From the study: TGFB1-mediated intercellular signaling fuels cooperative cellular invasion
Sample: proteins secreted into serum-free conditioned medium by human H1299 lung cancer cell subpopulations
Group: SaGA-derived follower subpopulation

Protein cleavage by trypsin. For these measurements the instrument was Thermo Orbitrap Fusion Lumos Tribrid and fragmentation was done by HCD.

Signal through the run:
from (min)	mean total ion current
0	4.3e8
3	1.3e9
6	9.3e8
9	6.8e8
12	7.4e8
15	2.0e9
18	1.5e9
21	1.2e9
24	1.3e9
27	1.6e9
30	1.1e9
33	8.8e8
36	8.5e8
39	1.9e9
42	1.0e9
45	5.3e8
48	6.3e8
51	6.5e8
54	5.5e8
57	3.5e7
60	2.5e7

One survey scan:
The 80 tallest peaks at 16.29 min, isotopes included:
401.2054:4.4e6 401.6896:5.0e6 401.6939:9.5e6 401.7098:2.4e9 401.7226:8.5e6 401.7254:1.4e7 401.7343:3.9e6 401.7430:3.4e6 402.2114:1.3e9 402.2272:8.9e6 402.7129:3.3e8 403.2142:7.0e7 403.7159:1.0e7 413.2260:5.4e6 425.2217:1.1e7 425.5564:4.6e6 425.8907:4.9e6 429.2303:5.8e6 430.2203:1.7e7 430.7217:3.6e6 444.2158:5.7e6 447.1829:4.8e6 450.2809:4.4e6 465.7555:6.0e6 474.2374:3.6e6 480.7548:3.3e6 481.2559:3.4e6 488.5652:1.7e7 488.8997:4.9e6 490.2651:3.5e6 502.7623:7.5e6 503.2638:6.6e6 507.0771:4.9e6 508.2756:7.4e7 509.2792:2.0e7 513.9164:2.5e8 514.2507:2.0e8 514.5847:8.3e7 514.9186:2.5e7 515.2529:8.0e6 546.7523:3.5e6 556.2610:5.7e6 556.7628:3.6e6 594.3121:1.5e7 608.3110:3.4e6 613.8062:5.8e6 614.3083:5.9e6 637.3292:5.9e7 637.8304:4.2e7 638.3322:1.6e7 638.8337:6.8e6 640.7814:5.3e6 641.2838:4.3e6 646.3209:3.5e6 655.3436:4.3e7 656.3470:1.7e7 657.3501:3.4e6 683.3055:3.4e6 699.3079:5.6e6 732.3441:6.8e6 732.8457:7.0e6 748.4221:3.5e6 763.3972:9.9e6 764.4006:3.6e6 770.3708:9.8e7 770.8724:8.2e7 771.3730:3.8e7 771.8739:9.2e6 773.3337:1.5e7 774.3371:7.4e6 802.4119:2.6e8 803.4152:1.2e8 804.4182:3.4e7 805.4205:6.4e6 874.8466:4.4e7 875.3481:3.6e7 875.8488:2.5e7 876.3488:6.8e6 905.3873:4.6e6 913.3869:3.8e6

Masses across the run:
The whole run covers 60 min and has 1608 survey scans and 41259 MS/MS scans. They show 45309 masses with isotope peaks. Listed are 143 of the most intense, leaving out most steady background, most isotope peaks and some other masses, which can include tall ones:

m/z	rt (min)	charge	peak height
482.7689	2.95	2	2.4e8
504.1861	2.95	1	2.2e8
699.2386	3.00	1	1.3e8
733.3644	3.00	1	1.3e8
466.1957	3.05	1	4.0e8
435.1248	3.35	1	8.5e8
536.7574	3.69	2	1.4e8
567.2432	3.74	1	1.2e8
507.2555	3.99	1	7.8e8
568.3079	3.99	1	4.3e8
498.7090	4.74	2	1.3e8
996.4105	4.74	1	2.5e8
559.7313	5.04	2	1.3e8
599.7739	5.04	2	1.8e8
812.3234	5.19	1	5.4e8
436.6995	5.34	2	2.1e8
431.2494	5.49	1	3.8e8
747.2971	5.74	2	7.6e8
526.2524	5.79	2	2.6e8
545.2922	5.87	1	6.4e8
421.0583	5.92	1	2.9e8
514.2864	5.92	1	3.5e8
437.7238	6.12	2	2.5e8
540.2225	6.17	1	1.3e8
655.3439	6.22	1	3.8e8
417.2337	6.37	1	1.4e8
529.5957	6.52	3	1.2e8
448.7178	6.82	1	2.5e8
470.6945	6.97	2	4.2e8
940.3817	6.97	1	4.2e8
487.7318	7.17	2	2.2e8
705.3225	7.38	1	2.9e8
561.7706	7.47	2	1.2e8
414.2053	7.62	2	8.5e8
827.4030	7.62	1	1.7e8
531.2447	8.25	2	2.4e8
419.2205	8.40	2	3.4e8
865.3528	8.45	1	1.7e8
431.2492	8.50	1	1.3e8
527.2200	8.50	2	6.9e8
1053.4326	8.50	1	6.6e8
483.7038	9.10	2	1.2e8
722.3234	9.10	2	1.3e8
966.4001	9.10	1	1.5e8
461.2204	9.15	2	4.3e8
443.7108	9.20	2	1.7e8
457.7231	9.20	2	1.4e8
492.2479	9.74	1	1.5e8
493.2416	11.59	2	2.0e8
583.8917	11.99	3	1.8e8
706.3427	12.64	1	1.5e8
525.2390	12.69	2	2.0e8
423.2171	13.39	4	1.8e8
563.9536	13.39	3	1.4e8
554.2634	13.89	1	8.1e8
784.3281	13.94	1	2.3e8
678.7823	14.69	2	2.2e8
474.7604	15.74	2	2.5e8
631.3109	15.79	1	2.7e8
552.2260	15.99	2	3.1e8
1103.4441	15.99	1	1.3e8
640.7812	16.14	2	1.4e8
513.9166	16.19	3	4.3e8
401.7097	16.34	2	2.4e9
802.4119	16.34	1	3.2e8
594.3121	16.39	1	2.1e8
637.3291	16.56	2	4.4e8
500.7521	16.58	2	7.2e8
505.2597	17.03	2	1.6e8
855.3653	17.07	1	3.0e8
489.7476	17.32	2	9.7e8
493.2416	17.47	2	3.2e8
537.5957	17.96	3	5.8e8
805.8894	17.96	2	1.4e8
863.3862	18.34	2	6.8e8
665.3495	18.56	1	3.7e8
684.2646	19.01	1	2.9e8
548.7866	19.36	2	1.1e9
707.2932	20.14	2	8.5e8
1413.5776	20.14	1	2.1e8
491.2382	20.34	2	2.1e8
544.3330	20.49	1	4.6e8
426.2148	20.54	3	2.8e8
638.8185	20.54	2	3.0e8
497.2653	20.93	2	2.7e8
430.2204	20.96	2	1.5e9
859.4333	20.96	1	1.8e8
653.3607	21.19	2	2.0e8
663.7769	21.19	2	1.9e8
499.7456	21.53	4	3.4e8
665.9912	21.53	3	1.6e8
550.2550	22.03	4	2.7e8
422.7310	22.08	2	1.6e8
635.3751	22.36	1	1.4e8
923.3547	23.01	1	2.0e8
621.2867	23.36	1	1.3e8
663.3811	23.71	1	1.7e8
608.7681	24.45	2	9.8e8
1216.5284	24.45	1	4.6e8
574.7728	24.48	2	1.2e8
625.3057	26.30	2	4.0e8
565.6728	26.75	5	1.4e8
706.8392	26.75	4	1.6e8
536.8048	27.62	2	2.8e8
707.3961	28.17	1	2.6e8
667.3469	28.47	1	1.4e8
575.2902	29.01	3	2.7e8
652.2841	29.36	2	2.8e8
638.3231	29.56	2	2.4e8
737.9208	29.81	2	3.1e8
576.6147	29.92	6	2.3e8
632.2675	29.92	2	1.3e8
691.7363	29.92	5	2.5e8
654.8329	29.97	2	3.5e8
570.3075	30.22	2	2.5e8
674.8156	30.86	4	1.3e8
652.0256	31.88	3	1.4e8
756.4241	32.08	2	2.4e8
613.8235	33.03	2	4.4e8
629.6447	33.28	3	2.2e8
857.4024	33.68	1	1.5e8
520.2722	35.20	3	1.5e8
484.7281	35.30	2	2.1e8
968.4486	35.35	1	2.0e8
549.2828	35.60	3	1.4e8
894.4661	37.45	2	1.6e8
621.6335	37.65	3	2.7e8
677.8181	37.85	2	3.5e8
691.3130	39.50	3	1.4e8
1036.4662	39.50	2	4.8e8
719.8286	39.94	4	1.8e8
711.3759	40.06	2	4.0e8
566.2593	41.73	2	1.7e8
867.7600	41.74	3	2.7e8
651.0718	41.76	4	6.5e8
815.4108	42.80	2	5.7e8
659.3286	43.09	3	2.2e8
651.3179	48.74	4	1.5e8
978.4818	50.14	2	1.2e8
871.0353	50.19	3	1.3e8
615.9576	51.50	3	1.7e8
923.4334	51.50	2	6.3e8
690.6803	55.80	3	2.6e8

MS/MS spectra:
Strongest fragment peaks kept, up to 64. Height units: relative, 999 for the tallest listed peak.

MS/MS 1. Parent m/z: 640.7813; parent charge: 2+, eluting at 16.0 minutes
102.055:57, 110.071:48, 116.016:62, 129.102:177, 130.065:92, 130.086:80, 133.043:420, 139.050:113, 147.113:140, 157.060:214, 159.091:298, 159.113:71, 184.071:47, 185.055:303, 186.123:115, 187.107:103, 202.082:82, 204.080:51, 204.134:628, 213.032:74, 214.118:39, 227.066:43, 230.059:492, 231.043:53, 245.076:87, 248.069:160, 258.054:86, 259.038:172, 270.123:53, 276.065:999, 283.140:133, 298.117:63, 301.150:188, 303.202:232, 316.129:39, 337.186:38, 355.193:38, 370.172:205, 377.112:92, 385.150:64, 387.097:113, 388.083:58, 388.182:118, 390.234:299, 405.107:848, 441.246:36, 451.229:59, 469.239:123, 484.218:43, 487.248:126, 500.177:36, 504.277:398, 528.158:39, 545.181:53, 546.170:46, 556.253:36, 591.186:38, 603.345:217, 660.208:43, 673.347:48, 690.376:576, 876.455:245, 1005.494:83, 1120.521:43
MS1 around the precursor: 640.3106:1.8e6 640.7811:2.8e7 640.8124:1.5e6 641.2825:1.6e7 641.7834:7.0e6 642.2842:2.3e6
Leading candidate: C[+57.0215]DEWSVNSVGK
Assignment confidence: very strong
From: Serotransferrin (TF, P02787)
Fragment assignments:
102.055:57 "Imm-E", 110.071:48 "unassigned", 116.016:62 "unassigned", 129.102:177 "y1-H2O", 130.065:92 "unassigned", 130.086:80 "y1-NH3", 133.043:420 "a1", 139.050:113 "unassigned", 147.113:140 "y1", 157.060:214 "unassigned", 159.091:298 "Imm-W", 159.113:71 "unassigned", 184.071:47 "internal-NS-H2O", 185.055:303 "unassigned", 186.123:115 "y2-H2O", 187.107:103 "y2-NH3", 202.082:82 "internal-NS", 204.080:51 "unassigned", 204.134:628 "y2", 213.032:74 "unassigned", 214.118:39 "internal-VN", 227.066:43 "internal-DE-H2O", 230.059:492 "unassigned", 231.043:53 "unassigned", 245.076:87 "internal-DE", 248.069:160 "a2", 258.054:86 "b2-H2O", 259.038:172 "unassigned", 270.123:53 "unassigned", 276.065:999 "b2", 283.140:133 "internal-SVN-H2O", 298.117:63 "internal-EW-H2O", 301.150:188 "internal-SVN", 303.202:232 "y3", 316.129:39 "internal-EW", 337.186:38 "unassigned", 355.193:38 "unassigned", 370.172:205 "unassigned", 377.112:92 "a3", 385.150:64 "unassigned", 387.097:113 "b3-H2O", 388.083:58 "unassigned", 388.182:118 "internal-SVNS", 390.234:299 "y4", 405.107:848 "b3", 441.246:36 "unassigned", 451.229:59 "unassigned", 469.239:123 "unassigned", 484.218:43 "unassigned", 487.248:126 "y5-NH3", 500.177:36 "unassigned", 504.277:398 "y5", 528.158:39 "unassigned", 545.181:53 "unassigned", 546.170:46 "unassigned", 556.253:36 "unassigned", 591.186:38 "b4", 603.345:217 "y6", 660.208:43 "b5-H2O", 673.347:48 "y7-NH3", 690.376:576 "y7", 876.455:245 "y8", 1005.494:83 "y9", 1120.521:43 "y10"

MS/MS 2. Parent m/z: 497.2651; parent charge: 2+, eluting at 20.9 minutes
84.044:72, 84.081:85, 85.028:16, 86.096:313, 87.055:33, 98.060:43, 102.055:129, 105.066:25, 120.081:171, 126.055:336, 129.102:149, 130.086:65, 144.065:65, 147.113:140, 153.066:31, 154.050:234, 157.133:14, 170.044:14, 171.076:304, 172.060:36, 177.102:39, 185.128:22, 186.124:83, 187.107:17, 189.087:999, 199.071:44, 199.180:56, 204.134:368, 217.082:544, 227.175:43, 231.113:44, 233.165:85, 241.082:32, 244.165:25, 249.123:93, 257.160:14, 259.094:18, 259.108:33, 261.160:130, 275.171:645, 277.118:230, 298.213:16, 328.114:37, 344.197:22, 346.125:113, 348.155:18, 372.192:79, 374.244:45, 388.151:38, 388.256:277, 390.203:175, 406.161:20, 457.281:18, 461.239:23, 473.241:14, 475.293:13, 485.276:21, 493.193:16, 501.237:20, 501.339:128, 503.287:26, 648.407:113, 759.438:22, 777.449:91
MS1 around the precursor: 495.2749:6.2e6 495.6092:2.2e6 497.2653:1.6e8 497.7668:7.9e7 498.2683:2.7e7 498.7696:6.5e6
Leading candidate: SEEFLIAGK
Assignment confidence: very strong
From: Metalloproteinase inhibitor 1 (TIMP1, P01033)
Fragment assignments:
84.044:72 "Imm-E-H2O", 84.081:85 "Imm-K-NH3", 85.028:16 "unassigned", 86.096:313 "Imm-L/I", 87.055:33 "unassigned", 98.060:43 "unassigned", 102.055:129 "Imm-E", 105.066:25 "unassigned", 120.081:171 "Imm-F", 126.055:336 "unassigned", 129.102:149 "y1-H2O", 130.086:65 "y1-NH3", 144.065:65 "unassigned", 147.113:140 "y1", 153.066:31 "unassigned", 154.050:234 "unassigned", 157.133:14 "internal-IA-CO", 170.044:14 "unassigned", 171.076:304 "unassigned", 172.060:36 "unassigned", 177.102:39 "unassigned", 185.128:22 "internal-IA", 186.124:83 "y2-H2O", 187.107:17 "y2-NH3", 189.087:999 "a2", 199.071:44 "b2-H2O", 199.180:56 "internal-LI-CO", 204.134:368 "y2", 217.082:544 "b2", 227.175:43 "internal-LI", 231.113:44 "unassigned", 233.165:85 "internal-FL-CO", 241.082:32 "internal-EE-H2O", 244.165:25 "unassigned", 249.123:93 "internal-EF-CO", 257.160:14 "y3-H2O", 259.094:18 "internal-EE", 259.108:33 "internal-EF-H2O", 261.160:130 "internal-FL", 275.171:645 "y3", 277.118:230 "internal-EF", 298.213:16 "internal-LIA", 328.114:37 "b3-H2O", 344.197:22 "unassigned", 346.125:113 "b3", 348.155:18 "unassigned", 372.192:79 "internal-EFL-H2O", 374.244:45 "internal-FLI", 388.151:38 "internal-EEF-H2O", 388.256:277 "y4", 390.203:175 "internal-EFL", 406.161:20 "internal-EEF", 457.281:18 "unassigned", 461.239:23 "unassigned", 473.241:14 "unassigned", 475.293:13 "unassigned", 485.276:21 "unassigned", 493.193:16 "b4", 501.237:20 "unassigned", 501.339:128 "y5", 503.287:26 "internal-EFLI", 648.407:113 "y6", 759.438:22 "y7-H2O", 777.449:91 "y7"

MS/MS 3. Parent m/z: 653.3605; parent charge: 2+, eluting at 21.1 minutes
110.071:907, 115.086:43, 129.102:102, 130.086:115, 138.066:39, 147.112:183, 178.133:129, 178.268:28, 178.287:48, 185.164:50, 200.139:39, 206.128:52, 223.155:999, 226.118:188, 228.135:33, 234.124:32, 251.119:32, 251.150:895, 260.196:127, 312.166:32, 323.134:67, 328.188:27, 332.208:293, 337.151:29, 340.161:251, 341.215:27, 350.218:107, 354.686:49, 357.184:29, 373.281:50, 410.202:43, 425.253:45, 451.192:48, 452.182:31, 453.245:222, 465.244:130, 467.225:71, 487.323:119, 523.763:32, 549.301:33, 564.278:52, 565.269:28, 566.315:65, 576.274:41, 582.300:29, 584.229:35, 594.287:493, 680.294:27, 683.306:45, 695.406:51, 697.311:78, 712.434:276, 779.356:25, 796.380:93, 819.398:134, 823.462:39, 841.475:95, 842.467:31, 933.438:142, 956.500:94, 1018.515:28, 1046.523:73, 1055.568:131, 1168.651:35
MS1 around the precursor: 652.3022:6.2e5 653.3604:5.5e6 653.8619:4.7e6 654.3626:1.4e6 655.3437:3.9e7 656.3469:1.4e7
Leading candidate: HLVDEPQNLIK
Assignment confidence: very strong
From: Albumin (ALB, P02769, Bos taurus), a common contaminant
Fragment assignments:
110.071:907 "Imm-H", 115.086:43 "unassigned", 129.102:102 "y1-H2O", 130.086:115 "y1-NH3", 138.066:39 "unassigned", 147.112:183 "y1", 178.133:129 "unassigned", 178.268:28 "unassigned", 178.287:48 "unassigned", 185.164:50 "unassigned", 200.139:39 "internal-NL-CO", 206.128:52 "unassigned", 223.155:999 "a2", 226.118:188 "internal-PQ", 228.135:33 "internal-NL", 234.124:32 "unassigned", 251.119:32 "unassigned", 251.150:895 "b2", 260.196:127 "y2", 312.166:32 "unassigned", 323.134:67 "unassigned", 328.188:27 "internal-LVD", 332.208:293 "b3-H2O", 337.151:29 "unassigned", 340.161:251 "internal-PQN", 341.215:27 "internal-NLI", 350.218:107 "b3", 354.686:49 "unassigned", 357.184:29 "unassigned", 373.281:50 "y3", 410.202:43 "b7(2+)", 425.253:45 "unassigned", 451.192:48 "unassigned", 452.182:31 "unassigned", 453.245:222 "internal-PQNL", 465.244:130 "b4", 467.225:71 "b8(2+)", 487.323:119 "y4", 523.763:32 "b9(2+)", 549.301:33 "unassigned", 564.278:52 "unassigned", 565.269:28 "unassigned", 566.315:65 "unassigned", 576.274:41 "b5-H2O", 582.300:29 "unassigned", 584.229:35 "unassigned", 594.287:493 "b5", 680.294:27 "unassigned", 683.306:45 "unassigned", 695.406:51 "y6-NH3", 697.311:78 "unassigned", 712.434:276 "y6", 779.356:25 "unassigned", 796.380:93 "unassigned", 819.398:134 "b7", 823.462:39 "y7-H2O", 841.475:95 "y7", 842.467:31 "unassigned", 933.438:142 "b8", 956.500:94 "y8", 1018.515:28 "unassigned", 1046.523:73 "b9", 1055.568:131 "y9", 1168.651:35 "y10"

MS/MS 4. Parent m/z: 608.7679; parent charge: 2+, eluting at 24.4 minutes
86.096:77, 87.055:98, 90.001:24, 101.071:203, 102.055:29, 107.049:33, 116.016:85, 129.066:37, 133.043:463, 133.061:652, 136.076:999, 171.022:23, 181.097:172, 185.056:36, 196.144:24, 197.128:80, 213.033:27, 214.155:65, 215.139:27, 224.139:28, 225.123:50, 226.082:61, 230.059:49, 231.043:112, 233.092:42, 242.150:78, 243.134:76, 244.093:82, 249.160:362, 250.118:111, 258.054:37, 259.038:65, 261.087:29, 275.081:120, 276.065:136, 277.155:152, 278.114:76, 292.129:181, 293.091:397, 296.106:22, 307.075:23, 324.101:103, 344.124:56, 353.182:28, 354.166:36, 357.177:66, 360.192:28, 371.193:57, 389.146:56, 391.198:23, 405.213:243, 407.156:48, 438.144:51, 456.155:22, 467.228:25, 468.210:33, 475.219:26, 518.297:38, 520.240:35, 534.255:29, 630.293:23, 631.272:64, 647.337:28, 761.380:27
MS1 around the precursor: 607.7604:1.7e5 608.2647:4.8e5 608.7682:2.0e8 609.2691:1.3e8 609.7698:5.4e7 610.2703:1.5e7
Leading candidate: LYQLENYC[+57.0215]N
Assignment confidence: very strong
From: Insulin (INS, P01308)
Fragment assignments:
86.096:77 "Imm-L/I", 87.055:98 "Imm-N", 90.001:24 "unassigned", 101.071:203 "Imm-Q", 102.055:29 "Imm-E", 107.049:33 "unassigned", 116.016:85 "unassigned", 129.066:37 "unassigned", 133.043:463 "Imm-C(cam)", 133.061:652 "y1", 136.076:999 "Imm-Y", 171.022:23 "unassigned", 181.097:172 "unassigned", 185.056:36 "unassigned", 196.144:24 "unassigned", 197.128:80 "unassigned", 213.033:27 "unassigned", 214.155:65 "internal-QL-CO", 215.139:27 "internal-LE-CO", 224.139:28 "unassigned", 225.123:50 "internal-LE-H2O", 226.082:61 "internal-EN-H2O", 230.059:49 "unassigned", 231.043:112 "unassigned", 233.092:42 "unassigned", 242.150:78 "internal-QL", 243.134:76 "internal-LE", 244.093:82 "internal-EN", 249.160:362 "a2", 250.118:111 "internal-NY-CO", 258.054:37 "unassigned", 259.038:65 "unassigned", 261.087:29 "unassigned", 275.081:120 "y2-H2O", 276.065:136 "y2-NH3", 277.155:152 "b2", 278.114:76 "internal-NY", 292.129:181 "internal-YQ", 293.091:397 "y2", 296.106:22 "internal-YC[+57.0215]-CO", 307.075:23 "unassigned", 324.101:103 "internal-YC[+57.0215]", 344.124:56 "unassigned", 353.182:28 "internal-QLE-H2O", 354.166:36 "unassigned", 357.177:66 "internal-LEN", 360.192:28 "unassigned", 371.193:57 "internal-QLE", 389.146:56 "internal-ENY-H2O", 391.198:23 "unassigned", 405.213:243 "b3", 407.156:48 "internal-ENY", 438.144:51 "y3-H2O", 456.155:22 "y3", 467.228:25 "unassigned", 468.210:33 "unassigned", 475.219:26 "unassigned", 518.297:38 "b4", 520.240:35 "internal-LENY", 534.255:29 "internal-YQLE", 630.293:23 "unassigned", 631.272:64 "unassigned", 647.337:28 "b5", 761.380:27 "b6"

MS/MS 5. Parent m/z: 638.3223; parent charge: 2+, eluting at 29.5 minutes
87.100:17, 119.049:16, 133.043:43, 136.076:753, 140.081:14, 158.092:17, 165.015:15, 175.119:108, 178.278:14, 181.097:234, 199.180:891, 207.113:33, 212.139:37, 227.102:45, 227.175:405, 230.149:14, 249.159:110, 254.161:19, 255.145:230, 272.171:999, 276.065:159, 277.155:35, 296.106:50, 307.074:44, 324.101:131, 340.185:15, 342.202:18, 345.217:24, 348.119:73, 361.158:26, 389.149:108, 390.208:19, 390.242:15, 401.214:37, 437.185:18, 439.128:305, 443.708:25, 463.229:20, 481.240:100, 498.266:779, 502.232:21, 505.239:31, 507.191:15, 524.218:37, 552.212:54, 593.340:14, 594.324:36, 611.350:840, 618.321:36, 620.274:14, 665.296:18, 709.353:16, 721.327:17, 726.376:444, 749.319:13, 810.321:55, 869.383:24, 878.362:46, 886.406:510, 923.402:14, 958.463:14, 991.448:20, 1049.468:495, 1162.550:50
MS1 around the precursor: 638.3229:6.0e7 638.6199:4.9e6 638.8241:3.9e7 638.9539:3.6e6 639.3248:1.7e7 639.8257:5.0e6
Leading candidate: LIYYASKDM[+15.9949]R
Assignment confidence: very strong
From: Maestro heat-like repeat-containing protein family member 2B (MROH2B, Q7Z745)
Fragment assignments:
87.100:17 "unassigned", 119.049:16 "unassigned", 133.043:43 "unassigned", 136.076:753 "Imm-Y", 140.081:14 "unassigned", 158.092:17 "y1-NH3", 165.015:15 "unassigned", 175.119:108 "y1", 178.278:14 "unassigned", 181.097:234 "unassigned", 199.180:891 "a2", 207.113:33 "unassigned", 212.139:37 "unassigned", 227.102:45 "unassigned", 227.175:405 "b2", 230.149:14 "unassigned", 249.159:110 "unassigned", 254.161:19 "unassigned", 255.145:230 "unassigned", 272.171:999 "unassigned", 276.065:159 "unassigned", 277.155:35 "unassigned", 296.106:50 "unassigned", 307.074:44 "unassigned", 324.101:131 "unassigned", 340.185:15 "unassigned", 342.202:18 "unassigned", 345.217:24 "unassigned", 348.119:73 "unassigned", 361.158:26 "unassigned", 389.149:108 "unassigned", 390.208:19 "unassigned", 390.242:15 "b3", 401.214:37 "unassigned", 437.185:18 "unassigned", 439.128:305 "unassigned", 443.708:25 "y7(2+)", 463.229:20 "unassigned", 481.240:100 "unassigned", 498.266:779 "unassigned", 502.232:21 "unassigned", 505.239:31 "unassigned", 507.191:15 "unassigned", 524.218:37 "unassigned", 552.212:54 "unassigned", 593.340:14 "unassigned", 594.324:36 "unassigned", 611.350:840 "unassigned", 618.321:36 "unassigned", 620.274:14 "unassigned", 665.296:18 "unassigned", 709.353:16 "unassigned", 721.327:17 "unassigned", 726.376:444 "unassigned", 749.319:13 "unassigned", 810.321:55 "unassigned", 869.383:24 "y7-NH3", 878.362:46 "unassigned", 886.406:510 "y7", 923.402:14 "unassigned", 958.463:14 "unassigned", 991.448:20 "unassigned", 1049.468:495 "y8", 1162.550:50 "y9"

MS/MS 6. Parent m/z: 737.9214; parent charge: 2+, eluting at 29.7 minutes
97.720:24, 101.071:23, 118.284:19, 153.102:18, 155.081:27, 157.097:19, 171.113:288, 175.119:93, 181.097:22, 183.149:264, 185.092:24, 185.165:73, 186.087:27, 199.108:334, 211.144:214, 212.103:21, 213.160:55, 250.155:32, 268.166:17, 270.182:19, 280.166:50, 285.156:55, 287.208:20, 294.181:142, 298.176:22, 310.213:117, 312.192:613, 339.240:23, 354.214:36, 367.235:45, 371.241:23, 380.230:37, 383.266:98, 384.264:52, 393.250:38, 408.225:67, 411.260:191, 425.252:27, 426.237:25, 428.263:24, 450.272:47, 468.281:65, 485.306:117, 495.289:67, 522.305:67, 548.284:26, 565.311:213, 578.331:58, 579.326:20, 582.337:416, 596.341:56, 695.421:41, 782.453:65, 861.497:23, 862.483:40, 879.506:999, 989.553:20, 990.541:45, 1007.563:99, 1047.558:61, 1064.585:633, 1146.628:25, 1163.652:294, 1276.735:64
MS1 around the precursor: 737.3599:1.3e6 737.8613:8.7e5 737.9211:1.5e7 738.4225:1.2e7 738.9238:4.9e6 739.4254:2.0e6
Leading candidate: TPIVGQPSIPGGPVR
Assignment confidence: very strong
From: Alpha-2-HS-glycoprotein (AHSG, P12763, Bos taurus), a common contaminant
Fragment assignments:
97.720:24 "unassigned", 101.071:23 "Imm-Q", 118.284:19 "unassigned", 153.102:18 "unassigned", 155.081:27 "internal-PG", 157.097:19 "internal-VG", 171.113:288 "a2", 175.119:93 "y1", 181.097:22 "b2-H2O", 183.149:264 "internal-PI-CO", 185.092:24 "internal-PS", 185.165:73 "internal-IV-CO", 186.087:27 "internal-GQ", 199.108:334 "b2", 211.144:214 "internal-PI", 212.103:21 "internal-PGG", 213.160:55 "internal-IV", 250.155:32 "unassigned", 268.166:17 "internal-IPG", 270.182:19 "internal-IVG", 280.166:50 "internal-PSI-H2O", 285.156:55 "internal-VGQ", 287.208:20 "unassigned", 294.181:142 "b3-H2O", 298.176:22 "internal-PSI", 310.213:117 "internal-PIV", 312.192:613 "b3", 339.240:23 "unassigned", 354.214:36 "y3-NH3", 367.235:45 "internal-PIVG", 371.241:23 "y3", 380.230:37 "unassigned", 383.266:98 "a4", 384.264:52 "unassigned", 393.250:38 "b4-H2O", 408.225:67 "internal-PGGPV", 411.260:191 "b4", 425.252:27 "unassigned", 426.237:25 "internal-QPSI", 428.263:24 "y4", 450.272:47 "b5-H2O", 468.281:65 "b5", 485.306:117 "unassigned", 495.289:67 "internal-PIVGQ", 522.305:67 "unassigned", 548.284:26 "unassigned", 565.311:213 "y6-NH3", 578.331:58 "b6-H2O", 579.326:20 "unassigned", 582.337:416 "y6", 596.341:56 "b6", 695.421:41 "y7", 782.453:65 "y8", 861.497:23 "y9-H2O", 862.483:40 "y9-NH3", 879.506:999 "y9", 989.553:20 "y10-H2O", 990.541:45 "y10-NH3", 1007.563:99 "y10", 1047.558:61 "y11-NH3", 1064.585:633 "y11", 1146.628:25 "y12-NH3", 1163.652:294 "y12", 1276.735:64 "y13"

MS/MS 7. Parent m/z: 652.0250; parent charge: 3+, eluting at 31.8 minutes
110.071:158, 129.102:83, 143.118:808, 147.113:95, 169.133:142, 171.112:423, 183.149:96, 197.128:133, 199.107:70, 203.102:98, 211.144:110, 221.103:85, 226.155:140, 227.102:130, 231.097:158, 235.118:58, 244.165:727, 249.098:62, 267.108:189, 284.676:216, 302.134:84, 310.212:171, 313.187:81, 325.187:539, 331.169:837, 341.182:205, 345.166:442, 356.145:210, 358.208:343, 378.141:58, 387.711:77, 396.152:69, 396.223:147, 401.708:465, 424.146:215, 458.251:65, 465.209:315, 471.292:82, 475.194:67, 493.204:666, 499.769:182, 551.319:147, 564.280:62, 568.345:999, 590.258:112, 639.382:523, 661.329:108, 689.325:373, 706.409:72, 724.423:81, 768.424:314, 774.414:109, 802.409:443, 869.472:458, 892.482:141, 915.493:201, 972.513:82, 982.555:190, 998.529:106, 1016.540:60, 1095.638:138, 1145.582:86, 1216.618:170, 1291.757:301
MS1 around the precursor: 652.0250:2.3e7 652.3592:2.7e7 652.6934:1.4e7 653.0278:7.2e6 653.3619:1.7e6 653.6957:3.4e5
Leading candidate: VAPEEHPVLLTEAPLNPK
Assignment confidence: very strong
From: Actin, cytoplasmic 2 (ACTG1, P63261) (or a close relative)
Fragment assignments:
110.071:158 "Imm-H", 129.102:83 "y1-H2O", 143.118:808 "a2", 147.113:95 "y1", 169.133:142 "internal-PV-CO", 171.112:423 "b2", 183.149:96 "internal-PL-CO", 197.128:133 "internal-PV", 199.107:70 "internal-PE-CO", 203.102:98 "internal-TE-CO", 211.144:110 "internal-PL", 221.103:85 "unassigned", 226.155:140 "y2-H2O", 227.102:130 "internal-PE", 231.097:158 "internal-TE", 235.118:58 "internal-HP", 244.165:727 "y2", 249.098:62 "internal-EH-H2O", 267.108:189 "internal-EH", 284.676:216 "y5(2+)", 302.134:84 "internal-TEA", 310.212:171 "internal-PVL", 313.187:81 "unassigned", 325.187:539 "internal-PLN", 331.169:837 "unassigned", 341.182:205 "y3-NH3", 345.166:442 "unassigned", 356.145:210 "internal-PEE", 358.208:343 "y3", 378.141:58 "internal-EEH-H2O", 387.711:77 "unassigned", 396.152:69 "internal-EEH", 396.223:147 "internal-APLN", 401.708:465 "unassigned", 424.146:215 "unassigned", 458.251:65 "unassigned", 465.209:315 "unassigned", 471.292:82 "y4", 475.194:67 "unassigned", 493.204:666 "internal-PEEH", 499.769:182 "unassigned", 551.319:147 "y5-NH3", 564.280:62 "unassigned", 568.345:999 "y5", 590.258:112 "internal-PEEHP", 639.382:523 "y6", 661.329:108 "unassigned", 689.325:373 "internal-PEEHPV", 706.409:72 "unassigned", 724.423:81 "unassigned", 768.424:314 "y7", 774.414:109 "unassigned", 802.409:443 "unassigned", 869.472:458 "y8", 892.482:141 "y16(2+)", 915.493:201 "unassigned", 972.513:82 "b9", 982.555:190 "y9", 998.529:106 "unassigned", 1016.540:60 "unassigned", 1095.638:138 "y10", 1145.582:86 "unassigned", 1216.618:170 "unassigned", 1291.757:301 "y12"

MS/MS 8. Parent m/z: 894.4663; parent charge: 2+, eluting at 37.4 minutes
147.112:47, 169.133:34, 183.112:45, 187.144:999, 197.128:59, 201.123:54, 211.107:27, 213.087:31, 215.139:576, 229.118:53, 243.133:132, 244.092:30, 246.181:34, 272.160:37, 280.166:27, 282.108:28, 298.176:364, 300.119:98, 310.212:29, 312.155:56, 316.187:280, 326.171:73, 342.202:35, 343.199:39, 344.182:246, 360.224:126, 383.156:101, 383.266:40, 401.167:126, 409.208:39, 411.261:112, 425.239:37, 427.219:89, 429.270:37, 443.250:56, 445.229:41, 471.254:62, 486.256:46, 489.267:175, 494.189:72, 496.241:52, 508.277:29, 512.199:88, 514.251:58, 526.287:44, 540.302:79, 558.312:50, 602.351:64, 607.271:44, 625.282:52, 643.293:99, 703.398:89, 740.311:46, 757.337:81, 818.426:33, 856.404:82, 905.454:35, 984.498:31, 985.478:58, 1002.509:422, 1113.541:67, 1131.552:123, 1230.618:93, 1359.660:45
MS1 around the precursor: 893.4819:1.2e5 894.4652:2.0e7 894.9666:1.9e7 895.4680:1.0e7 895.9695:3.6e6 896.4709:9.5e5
Leading candidate: TITLEVEPSDTIENVK
Assignment confidence: very strong
From: Ubiquitin-ribosomal protein eS31 fusion protein (RPS27A, P62979) (or a close relative)
Fragment assignments:
147.112:47 "y1", 169.133:34 "unassigned", 183.112:45 "unassigned", 187.144:999 "a2", 197.128:59 "b2-H2O", 201.123:54 "internal-EV-CO", 211.107:27 "internal-EV-H2O", 213.087:31 "unassigned", 215.139:576 "b2", 229.118:53 "internal-EV", 243.133:132 "internal-LE", 244.092:30 "internal-EN", 246.181:34 "y2", 272.160:37 "unassigned", 280.166:27 "unassigned", 282.108:28 "internal-PSD-H2O", 298.176:364 "b3-H2O", 300.119:98 "internal-PSD", 310.212:29 "unassigned", 312.155:56 "unassigned", 316.187:280 "b3", 326.171:73 "internal-VEP", 342.202:35 "internal-LEV", 343.199:39 "y3-NH3", 344.182:246 "internal-TLE", 360.224:126 "y3", 383.156:101 "unassigned", 383.266:40 "unassigned", 401.167:126 "internal-PSDT", 409.208:39 "unassigned", 411.261:112 "b4-H2O", 425.239:37 "unassigned", 427.219:89 "unassigned", 429.270:37 "b4", 443.250:56 "internal-TLEV", 445.229:41 "unassigned", 471.254:62 "y4-H2O", 486.256:46 "unassigned", 489.267:175 "y4", 494.189:72 "unassigned", 496.241:52 "unassigned", 508.277:29 "unassigned", 512.199:88 "unassigned", 514.251:58 "internal-PSDTI", 526.287:44 "unassigned", 540.302:79 "b5-H2O", 558.312:50 "b5", 602.351:64 "y5", 607.271:44 "unassigned", 625.282:52 "unassigned", 643.293:99 "internal-PSDTIE", 703.398:89 "y6", 740.311:46 "unassigned", 757.337:81 "unassigned", 818.426:33 "y7", 856.404:82 "unassigned", 905.454:35 "y8", 984.498:31 "y9-H2O", 985.478:58 "y9-NH3", 1002.509:422 "y9", 1113.541:67 "y10-H2O", 1131.552:123 "y10", 1230.618:93 "y11", 1359.660:45 "y12"

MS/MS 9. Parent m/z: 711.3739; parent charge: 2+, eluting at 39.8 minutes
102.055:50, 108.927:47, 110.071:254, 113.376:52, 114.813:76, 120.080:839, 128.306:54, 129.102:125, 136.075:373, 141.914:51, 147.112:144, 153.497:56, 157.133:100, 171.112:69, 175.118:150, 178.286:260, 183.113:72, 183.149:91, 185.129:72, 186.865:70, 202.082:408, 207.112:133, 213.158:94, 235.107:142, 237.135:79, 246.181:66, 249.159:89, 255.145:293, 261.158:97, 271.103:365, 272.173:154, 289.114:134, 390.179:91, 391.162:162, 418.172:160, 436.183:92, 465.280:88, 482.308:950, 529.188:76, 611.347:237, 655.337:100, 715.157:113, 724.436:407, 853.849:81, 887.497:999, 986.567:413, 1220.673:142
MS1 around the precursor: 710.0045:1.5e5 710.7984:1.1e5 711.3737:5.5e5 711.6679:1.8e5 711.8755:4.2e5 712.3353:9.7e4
Leading candidate: SNSFVYLEPLPR
Assignment confidence: very strong
From: Alpha-2-macroglobulin (A2M, Q7SIH1, Bos taurus), a common contaminant
Fragment assignments:
102.055:50 "Imm-E", 108.927:47 "unassigned", 110.071:254 "unassigned", 113.376:52 "unassigned", 114.813:76 "unassigned", 120.080:839 "Imm-F", 128.306:54 "unassigned", 129.102:125 "unassigned", 136.075:373 "Imm-Y", 141.914:51 "unassigned", 147.112:144 "unassigned", 153.497:56 "unassigned", 157.133:100 "unassigned", 171.112:69 "unassigned", 175.118:150 "y1", 178.286:260 "unassigned", 183.113:72 "unassigned", 183.149:91 "unassigned", 185.129:72 "unassigned", 186.865:70 "unassigned", 202.082:408 "b2", 207.112:133 "internal-SF-CO", 213.158:94 "unassigned", 235.107:142 "internal-SF", 237.135:79 "unassigned", 246.181:66 "unassigned", 249.159:89 "unassigned", 255.145:293 "y2-NH3", 261.158:97 "unassigned", 271.103:365 "b3-H2O", 272.173:154 "y2", 289.114:134 "b3", 390.179:91 "unassigned", 391.162:162 "unassigned", 418.172:160 "b4-H2O", 436.183:92 "b4", 465.280:88 "y4-NH3", 482.308:950 "y4", 529.188:76 "unassigned", 611.347:237 "y5", 655.337:100 "unassigned", 715.157:113 "unassigned", 724.436:407 "y6", 853.849:81 "unassigned", 887.497:999 "y7", 986.567:413 "y8", 1220.673:142 "y10"

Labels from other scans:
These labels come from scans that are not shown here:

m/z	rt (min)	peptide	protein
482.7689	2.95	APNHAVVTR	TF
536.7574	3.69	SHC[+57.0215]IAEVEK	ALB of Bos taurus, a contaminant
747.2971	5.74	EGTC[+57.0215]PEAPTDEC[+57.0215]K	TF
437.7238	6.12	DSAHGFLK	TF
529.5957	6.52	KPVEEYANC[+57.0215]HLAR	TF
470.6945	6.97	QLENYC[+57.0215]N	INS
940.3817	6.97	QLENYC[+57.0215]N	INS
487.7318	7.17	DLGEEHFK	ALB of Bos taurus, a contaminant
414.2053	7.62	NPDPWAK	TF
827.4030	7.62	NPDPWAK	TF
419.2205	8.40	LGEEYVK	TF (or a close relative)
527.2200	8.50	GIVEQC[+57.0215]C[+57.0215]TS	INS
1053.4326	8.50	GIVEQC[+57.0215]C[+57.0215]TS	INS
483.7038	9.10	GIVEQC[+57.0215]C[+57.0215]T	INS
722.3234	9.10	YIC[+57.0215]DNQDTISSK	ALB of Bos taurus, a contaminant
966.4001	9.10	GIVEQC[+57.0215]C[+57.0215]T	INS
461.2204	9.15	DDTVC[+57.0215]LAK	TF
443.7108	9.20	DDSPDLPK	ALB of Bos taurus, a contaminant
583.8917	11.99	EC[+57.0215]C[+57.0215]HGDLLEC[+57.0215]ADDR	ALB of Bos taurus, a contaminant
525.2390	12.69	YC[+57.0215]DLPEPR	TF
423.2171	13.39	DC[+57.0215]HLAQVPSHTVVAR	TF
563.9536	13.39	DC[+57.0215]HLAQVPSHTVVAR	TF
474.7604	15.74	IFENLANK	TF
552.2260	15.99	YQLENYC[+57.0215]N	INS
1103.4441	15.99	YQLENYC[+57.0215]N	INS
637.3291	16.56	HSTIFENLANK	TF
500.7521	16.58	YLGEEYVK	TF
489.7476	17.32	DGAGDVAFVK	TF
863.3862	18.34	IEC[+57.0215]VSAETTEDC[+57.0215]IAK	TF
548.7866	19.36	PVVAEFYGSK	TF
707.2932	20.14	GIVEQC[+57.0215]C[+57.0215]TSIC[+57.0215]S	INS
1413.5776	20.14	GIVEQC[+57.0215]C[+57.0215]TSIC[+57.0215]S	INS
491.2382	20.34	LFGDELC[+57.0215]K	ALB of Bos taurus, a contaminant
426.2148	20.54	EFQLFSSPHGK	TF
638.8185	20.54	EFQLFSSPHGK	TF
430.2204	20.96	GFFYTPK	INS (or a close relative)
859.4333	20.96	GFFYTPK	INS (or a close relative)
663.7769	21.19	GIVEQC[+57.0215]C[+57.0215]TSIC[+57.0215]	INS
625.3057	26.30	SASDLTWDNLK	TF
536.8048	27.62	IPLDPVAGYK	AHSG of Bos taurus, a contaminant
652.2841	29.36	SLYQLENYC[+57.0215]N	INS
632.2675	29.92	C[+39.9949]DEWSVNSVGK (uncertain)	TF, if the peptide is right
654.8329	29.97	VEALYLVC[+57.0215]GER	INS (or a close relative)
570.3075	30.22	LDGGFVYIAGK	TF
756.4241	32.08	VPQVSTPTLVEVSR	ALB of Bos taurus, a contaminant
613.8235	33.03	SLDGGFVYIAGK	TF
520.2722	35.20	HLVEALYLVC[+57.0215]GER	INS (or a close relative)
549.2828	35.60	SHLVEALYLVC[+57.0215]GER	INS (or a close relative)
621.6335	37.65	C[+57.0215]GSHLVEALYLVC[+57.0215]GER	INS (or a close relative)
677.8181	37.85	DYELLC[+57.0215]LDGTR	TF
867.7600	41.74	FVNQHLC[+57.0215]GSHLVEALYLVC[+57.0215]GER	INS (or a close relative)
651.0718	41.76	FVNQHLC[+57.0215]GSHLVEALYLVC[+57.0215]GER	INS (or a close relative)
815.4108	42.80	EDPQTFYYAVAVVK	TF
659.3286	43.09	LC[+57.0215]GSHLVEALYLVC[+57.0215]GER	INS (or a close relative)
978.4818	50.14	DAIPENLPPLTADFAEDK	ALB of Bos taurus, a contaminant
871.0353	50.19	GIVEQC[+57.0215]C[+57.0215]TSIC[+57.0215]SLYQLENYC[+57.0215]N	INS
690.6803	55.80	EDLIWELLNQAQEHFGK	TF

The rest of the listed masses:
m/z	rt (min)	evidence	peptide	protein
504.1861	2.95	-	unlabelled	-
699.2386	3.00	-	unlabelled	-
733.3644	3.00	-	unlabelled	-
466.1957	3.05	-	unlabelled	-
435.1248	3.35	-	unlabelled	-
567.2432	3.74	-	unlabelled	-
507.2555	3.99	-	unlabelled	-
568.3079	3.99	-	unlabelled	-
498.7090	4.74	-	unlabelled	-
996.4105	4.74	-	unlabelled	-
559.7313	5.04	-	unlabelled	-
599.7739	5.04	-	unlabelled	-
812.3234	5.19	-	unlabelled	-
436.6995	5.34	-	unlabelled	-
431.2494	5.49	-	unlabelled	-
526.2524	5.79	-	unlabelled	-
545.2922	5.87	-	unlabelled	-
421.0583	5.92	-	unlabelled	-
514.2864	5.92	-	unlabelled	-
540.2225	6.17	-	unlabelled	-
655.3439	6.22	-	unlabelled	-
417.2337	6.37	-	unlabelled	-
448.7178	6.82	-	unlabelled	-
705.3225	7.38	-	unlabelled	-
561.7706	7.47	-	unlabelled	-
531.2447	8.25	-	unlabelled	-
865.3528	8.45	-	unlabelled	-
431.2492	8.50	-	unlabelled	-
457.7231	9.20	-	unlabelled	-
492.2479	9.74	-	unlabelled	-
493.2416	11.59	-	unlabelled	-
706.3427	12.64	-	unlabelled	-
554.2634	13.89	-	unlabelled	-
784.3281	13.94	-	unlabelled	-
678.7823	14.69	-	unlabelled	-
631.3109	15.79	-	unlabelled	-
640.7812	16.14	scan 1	C[+57.0215]DEWSVNSVGK	TF
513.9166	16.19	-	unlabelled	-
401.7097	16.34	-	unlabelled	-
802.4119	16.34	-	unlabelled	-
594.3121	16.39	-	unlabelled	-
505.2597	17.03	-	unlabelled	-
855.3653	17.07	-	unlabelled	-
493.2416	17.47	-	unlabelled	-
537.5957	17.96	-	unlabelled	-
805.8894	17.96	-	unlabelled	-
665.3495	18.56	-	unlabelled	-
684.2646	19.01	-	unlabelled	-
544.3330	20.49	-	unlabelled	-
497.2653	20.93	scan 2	SEEFLIAGK	TIMP1
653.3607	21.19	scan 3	HLVDEPQNLIK	ALB of Bos taurus, a contaminant
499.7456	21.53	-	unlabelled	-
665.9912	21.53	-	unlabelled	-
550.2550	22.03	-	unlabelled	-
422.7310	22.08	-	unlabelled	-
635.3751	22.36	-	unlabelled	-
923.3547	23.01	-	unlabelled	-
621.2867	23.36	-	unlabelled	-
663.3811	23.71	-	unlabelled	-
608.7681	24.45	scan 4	LYQLENYC[+57.0215]N	INS
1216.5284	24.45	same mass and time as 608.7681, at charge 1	LYQLENYC[+57.0215]N	INS
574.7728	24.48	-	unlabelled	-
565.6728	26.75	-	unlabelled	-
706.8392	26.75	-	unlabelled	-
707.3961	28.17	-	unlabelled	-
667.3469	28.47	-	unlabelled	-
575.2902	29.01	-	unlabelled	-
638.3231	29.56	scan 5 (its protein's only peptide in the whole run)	LIYYASKDM[+15.9949]R	MROH2B (rests on one peptide)
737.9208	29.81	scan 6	TPIVGQPSIPGGPVR	AHSG of Bos taurus, a contaminant
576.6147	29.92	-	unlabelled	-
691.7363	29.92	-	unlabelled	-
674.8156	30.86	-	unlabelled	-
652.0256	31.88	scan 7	VAPEEHPVLLTEAPLNPK	ACTG1 (or a close relative)
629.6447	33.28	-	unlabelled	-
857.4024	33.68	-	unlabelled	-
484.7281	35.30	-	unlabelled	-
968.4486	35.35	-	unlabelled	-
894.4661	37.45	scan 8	TITLEVEPSDTIENVK	RPS27A (or a close relative)
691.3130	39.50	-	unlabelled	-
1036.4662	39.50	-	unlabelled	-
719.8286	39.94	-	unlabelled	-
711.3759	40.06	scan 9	SNSFVYLEPLPR	A2M of Bos taurus, a contaminant
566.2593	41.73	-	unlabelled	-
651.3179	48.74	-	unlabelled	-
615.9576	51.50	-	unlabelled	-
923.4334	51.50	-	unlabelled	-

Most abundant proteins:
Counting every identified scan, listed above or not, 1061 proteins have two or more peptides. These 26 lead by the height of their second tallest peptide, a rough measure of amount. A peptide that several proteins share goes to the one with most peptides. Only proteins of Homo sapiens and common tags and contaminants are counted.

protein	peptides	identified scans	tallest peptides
Insulin (INS, P01308)	39	178	1.5e9 9.8e8 8.5e8
Serotransferrin (TF, P02787)	239	481	1.1e9 9.7e8 8.5e8
Alpha-2-HS-glycoprotein (AHSG, P12763, Bos taurus), a common contaminant	51	77	3.1e8 2.8e8 1.2e8
Albumin (ALB, P02769, Bos taurus), a common contaminant	135	227	2.4e8 2.2e8 2.1e8
Heat shock protein HSP 90-beta (HSP90AB1, P08238)	77	116	1.2e8 1.2e8 8.9e7
Plasminogen activator inhibitor 1 (SERPINE1, P05121)	67	121	1.2e8 1.1e8 6.6e7
Metalloproteinase inhibitor 1 (TIMP1, P01033)	44	57	2.7e8 9.8e7 8.9e7
Actin, cytoplasmic 2 (ACTG1, P63261)	58	90	1.4e8 8.2e7 4.3e7
Ubiquitin-ribosomal protein eS31 fusion protein (RPS27A, P62979)	13	22	1.6e8 7.5e7 6.9e7
Heat shock protein HSP 90-alpha (HSP90AA1, P07900)	46	69	9.7e7 7.0e7 3.9e7
Gelsolin (GSN, P06396)	110	160	1.0e8 6.5e7 5.3e7
Profilin-1 (PFN1, P07737)	21	28	6.9e7 5.9e7 4.0e7
Transforming growth factor-beta-induced protein ig-h3 (TGFBI, Q15582)	67	108	1.0e8 5.0e7 4.4e7
Peptidyl-prolyl cis-trans isomerase A (PPIA, P62937)	30	38	1.2e8 4.9e7 2.3e7
Cofilin-1 (CFL1, P23528)	21	24	1.0e8 4.7e7 1.7e7
Alpha-enolase (ENO1, P06733)	61	77	6.1e7 4.2e7 4.0e7
Apolipoprotein E (APOE, P02649)	28	36	4.7e7 4.2e7 1.9e7
Vimentin (VIM, P08670)	82	108	7.5e7 4.0e7 3.9e7
Neurosecretory protein VGF (VGF, O15240)	69	99	5.7e7 4.0e7 3.5e7
L-lactate dehydrogenase B chain (LDHB, P07195)	18	25	6.0e7 4.0e7 3.3e7
Calsyntenin-1 (CLSTN1, O94985)	64	76	4.1e7 3.9e7 2.7e7
Elongation factor 1-alpha 1 (EEF1A1, P68104) (or a close relative)	37	52	6.2e7 3.9e7 1.9e7
Latent-transforming growth factor beta-binding protein 2 (LTBP2, Q14767)	84	128	3.9e7 3.7e7 2.2e7
Glyceraldehyde-3-phosphate dehydrogenase (GAPDH, P04406)	46	80	4.7e7 3.5e7 2.0e7
Calmodulin-1 (CALM1, P0DP23)	7	8	6.4e7 3.4e7 2.4e7
Nucleophosmin (NPM1, P06748)	18	25	3.9e7 3.3e7 2.1e7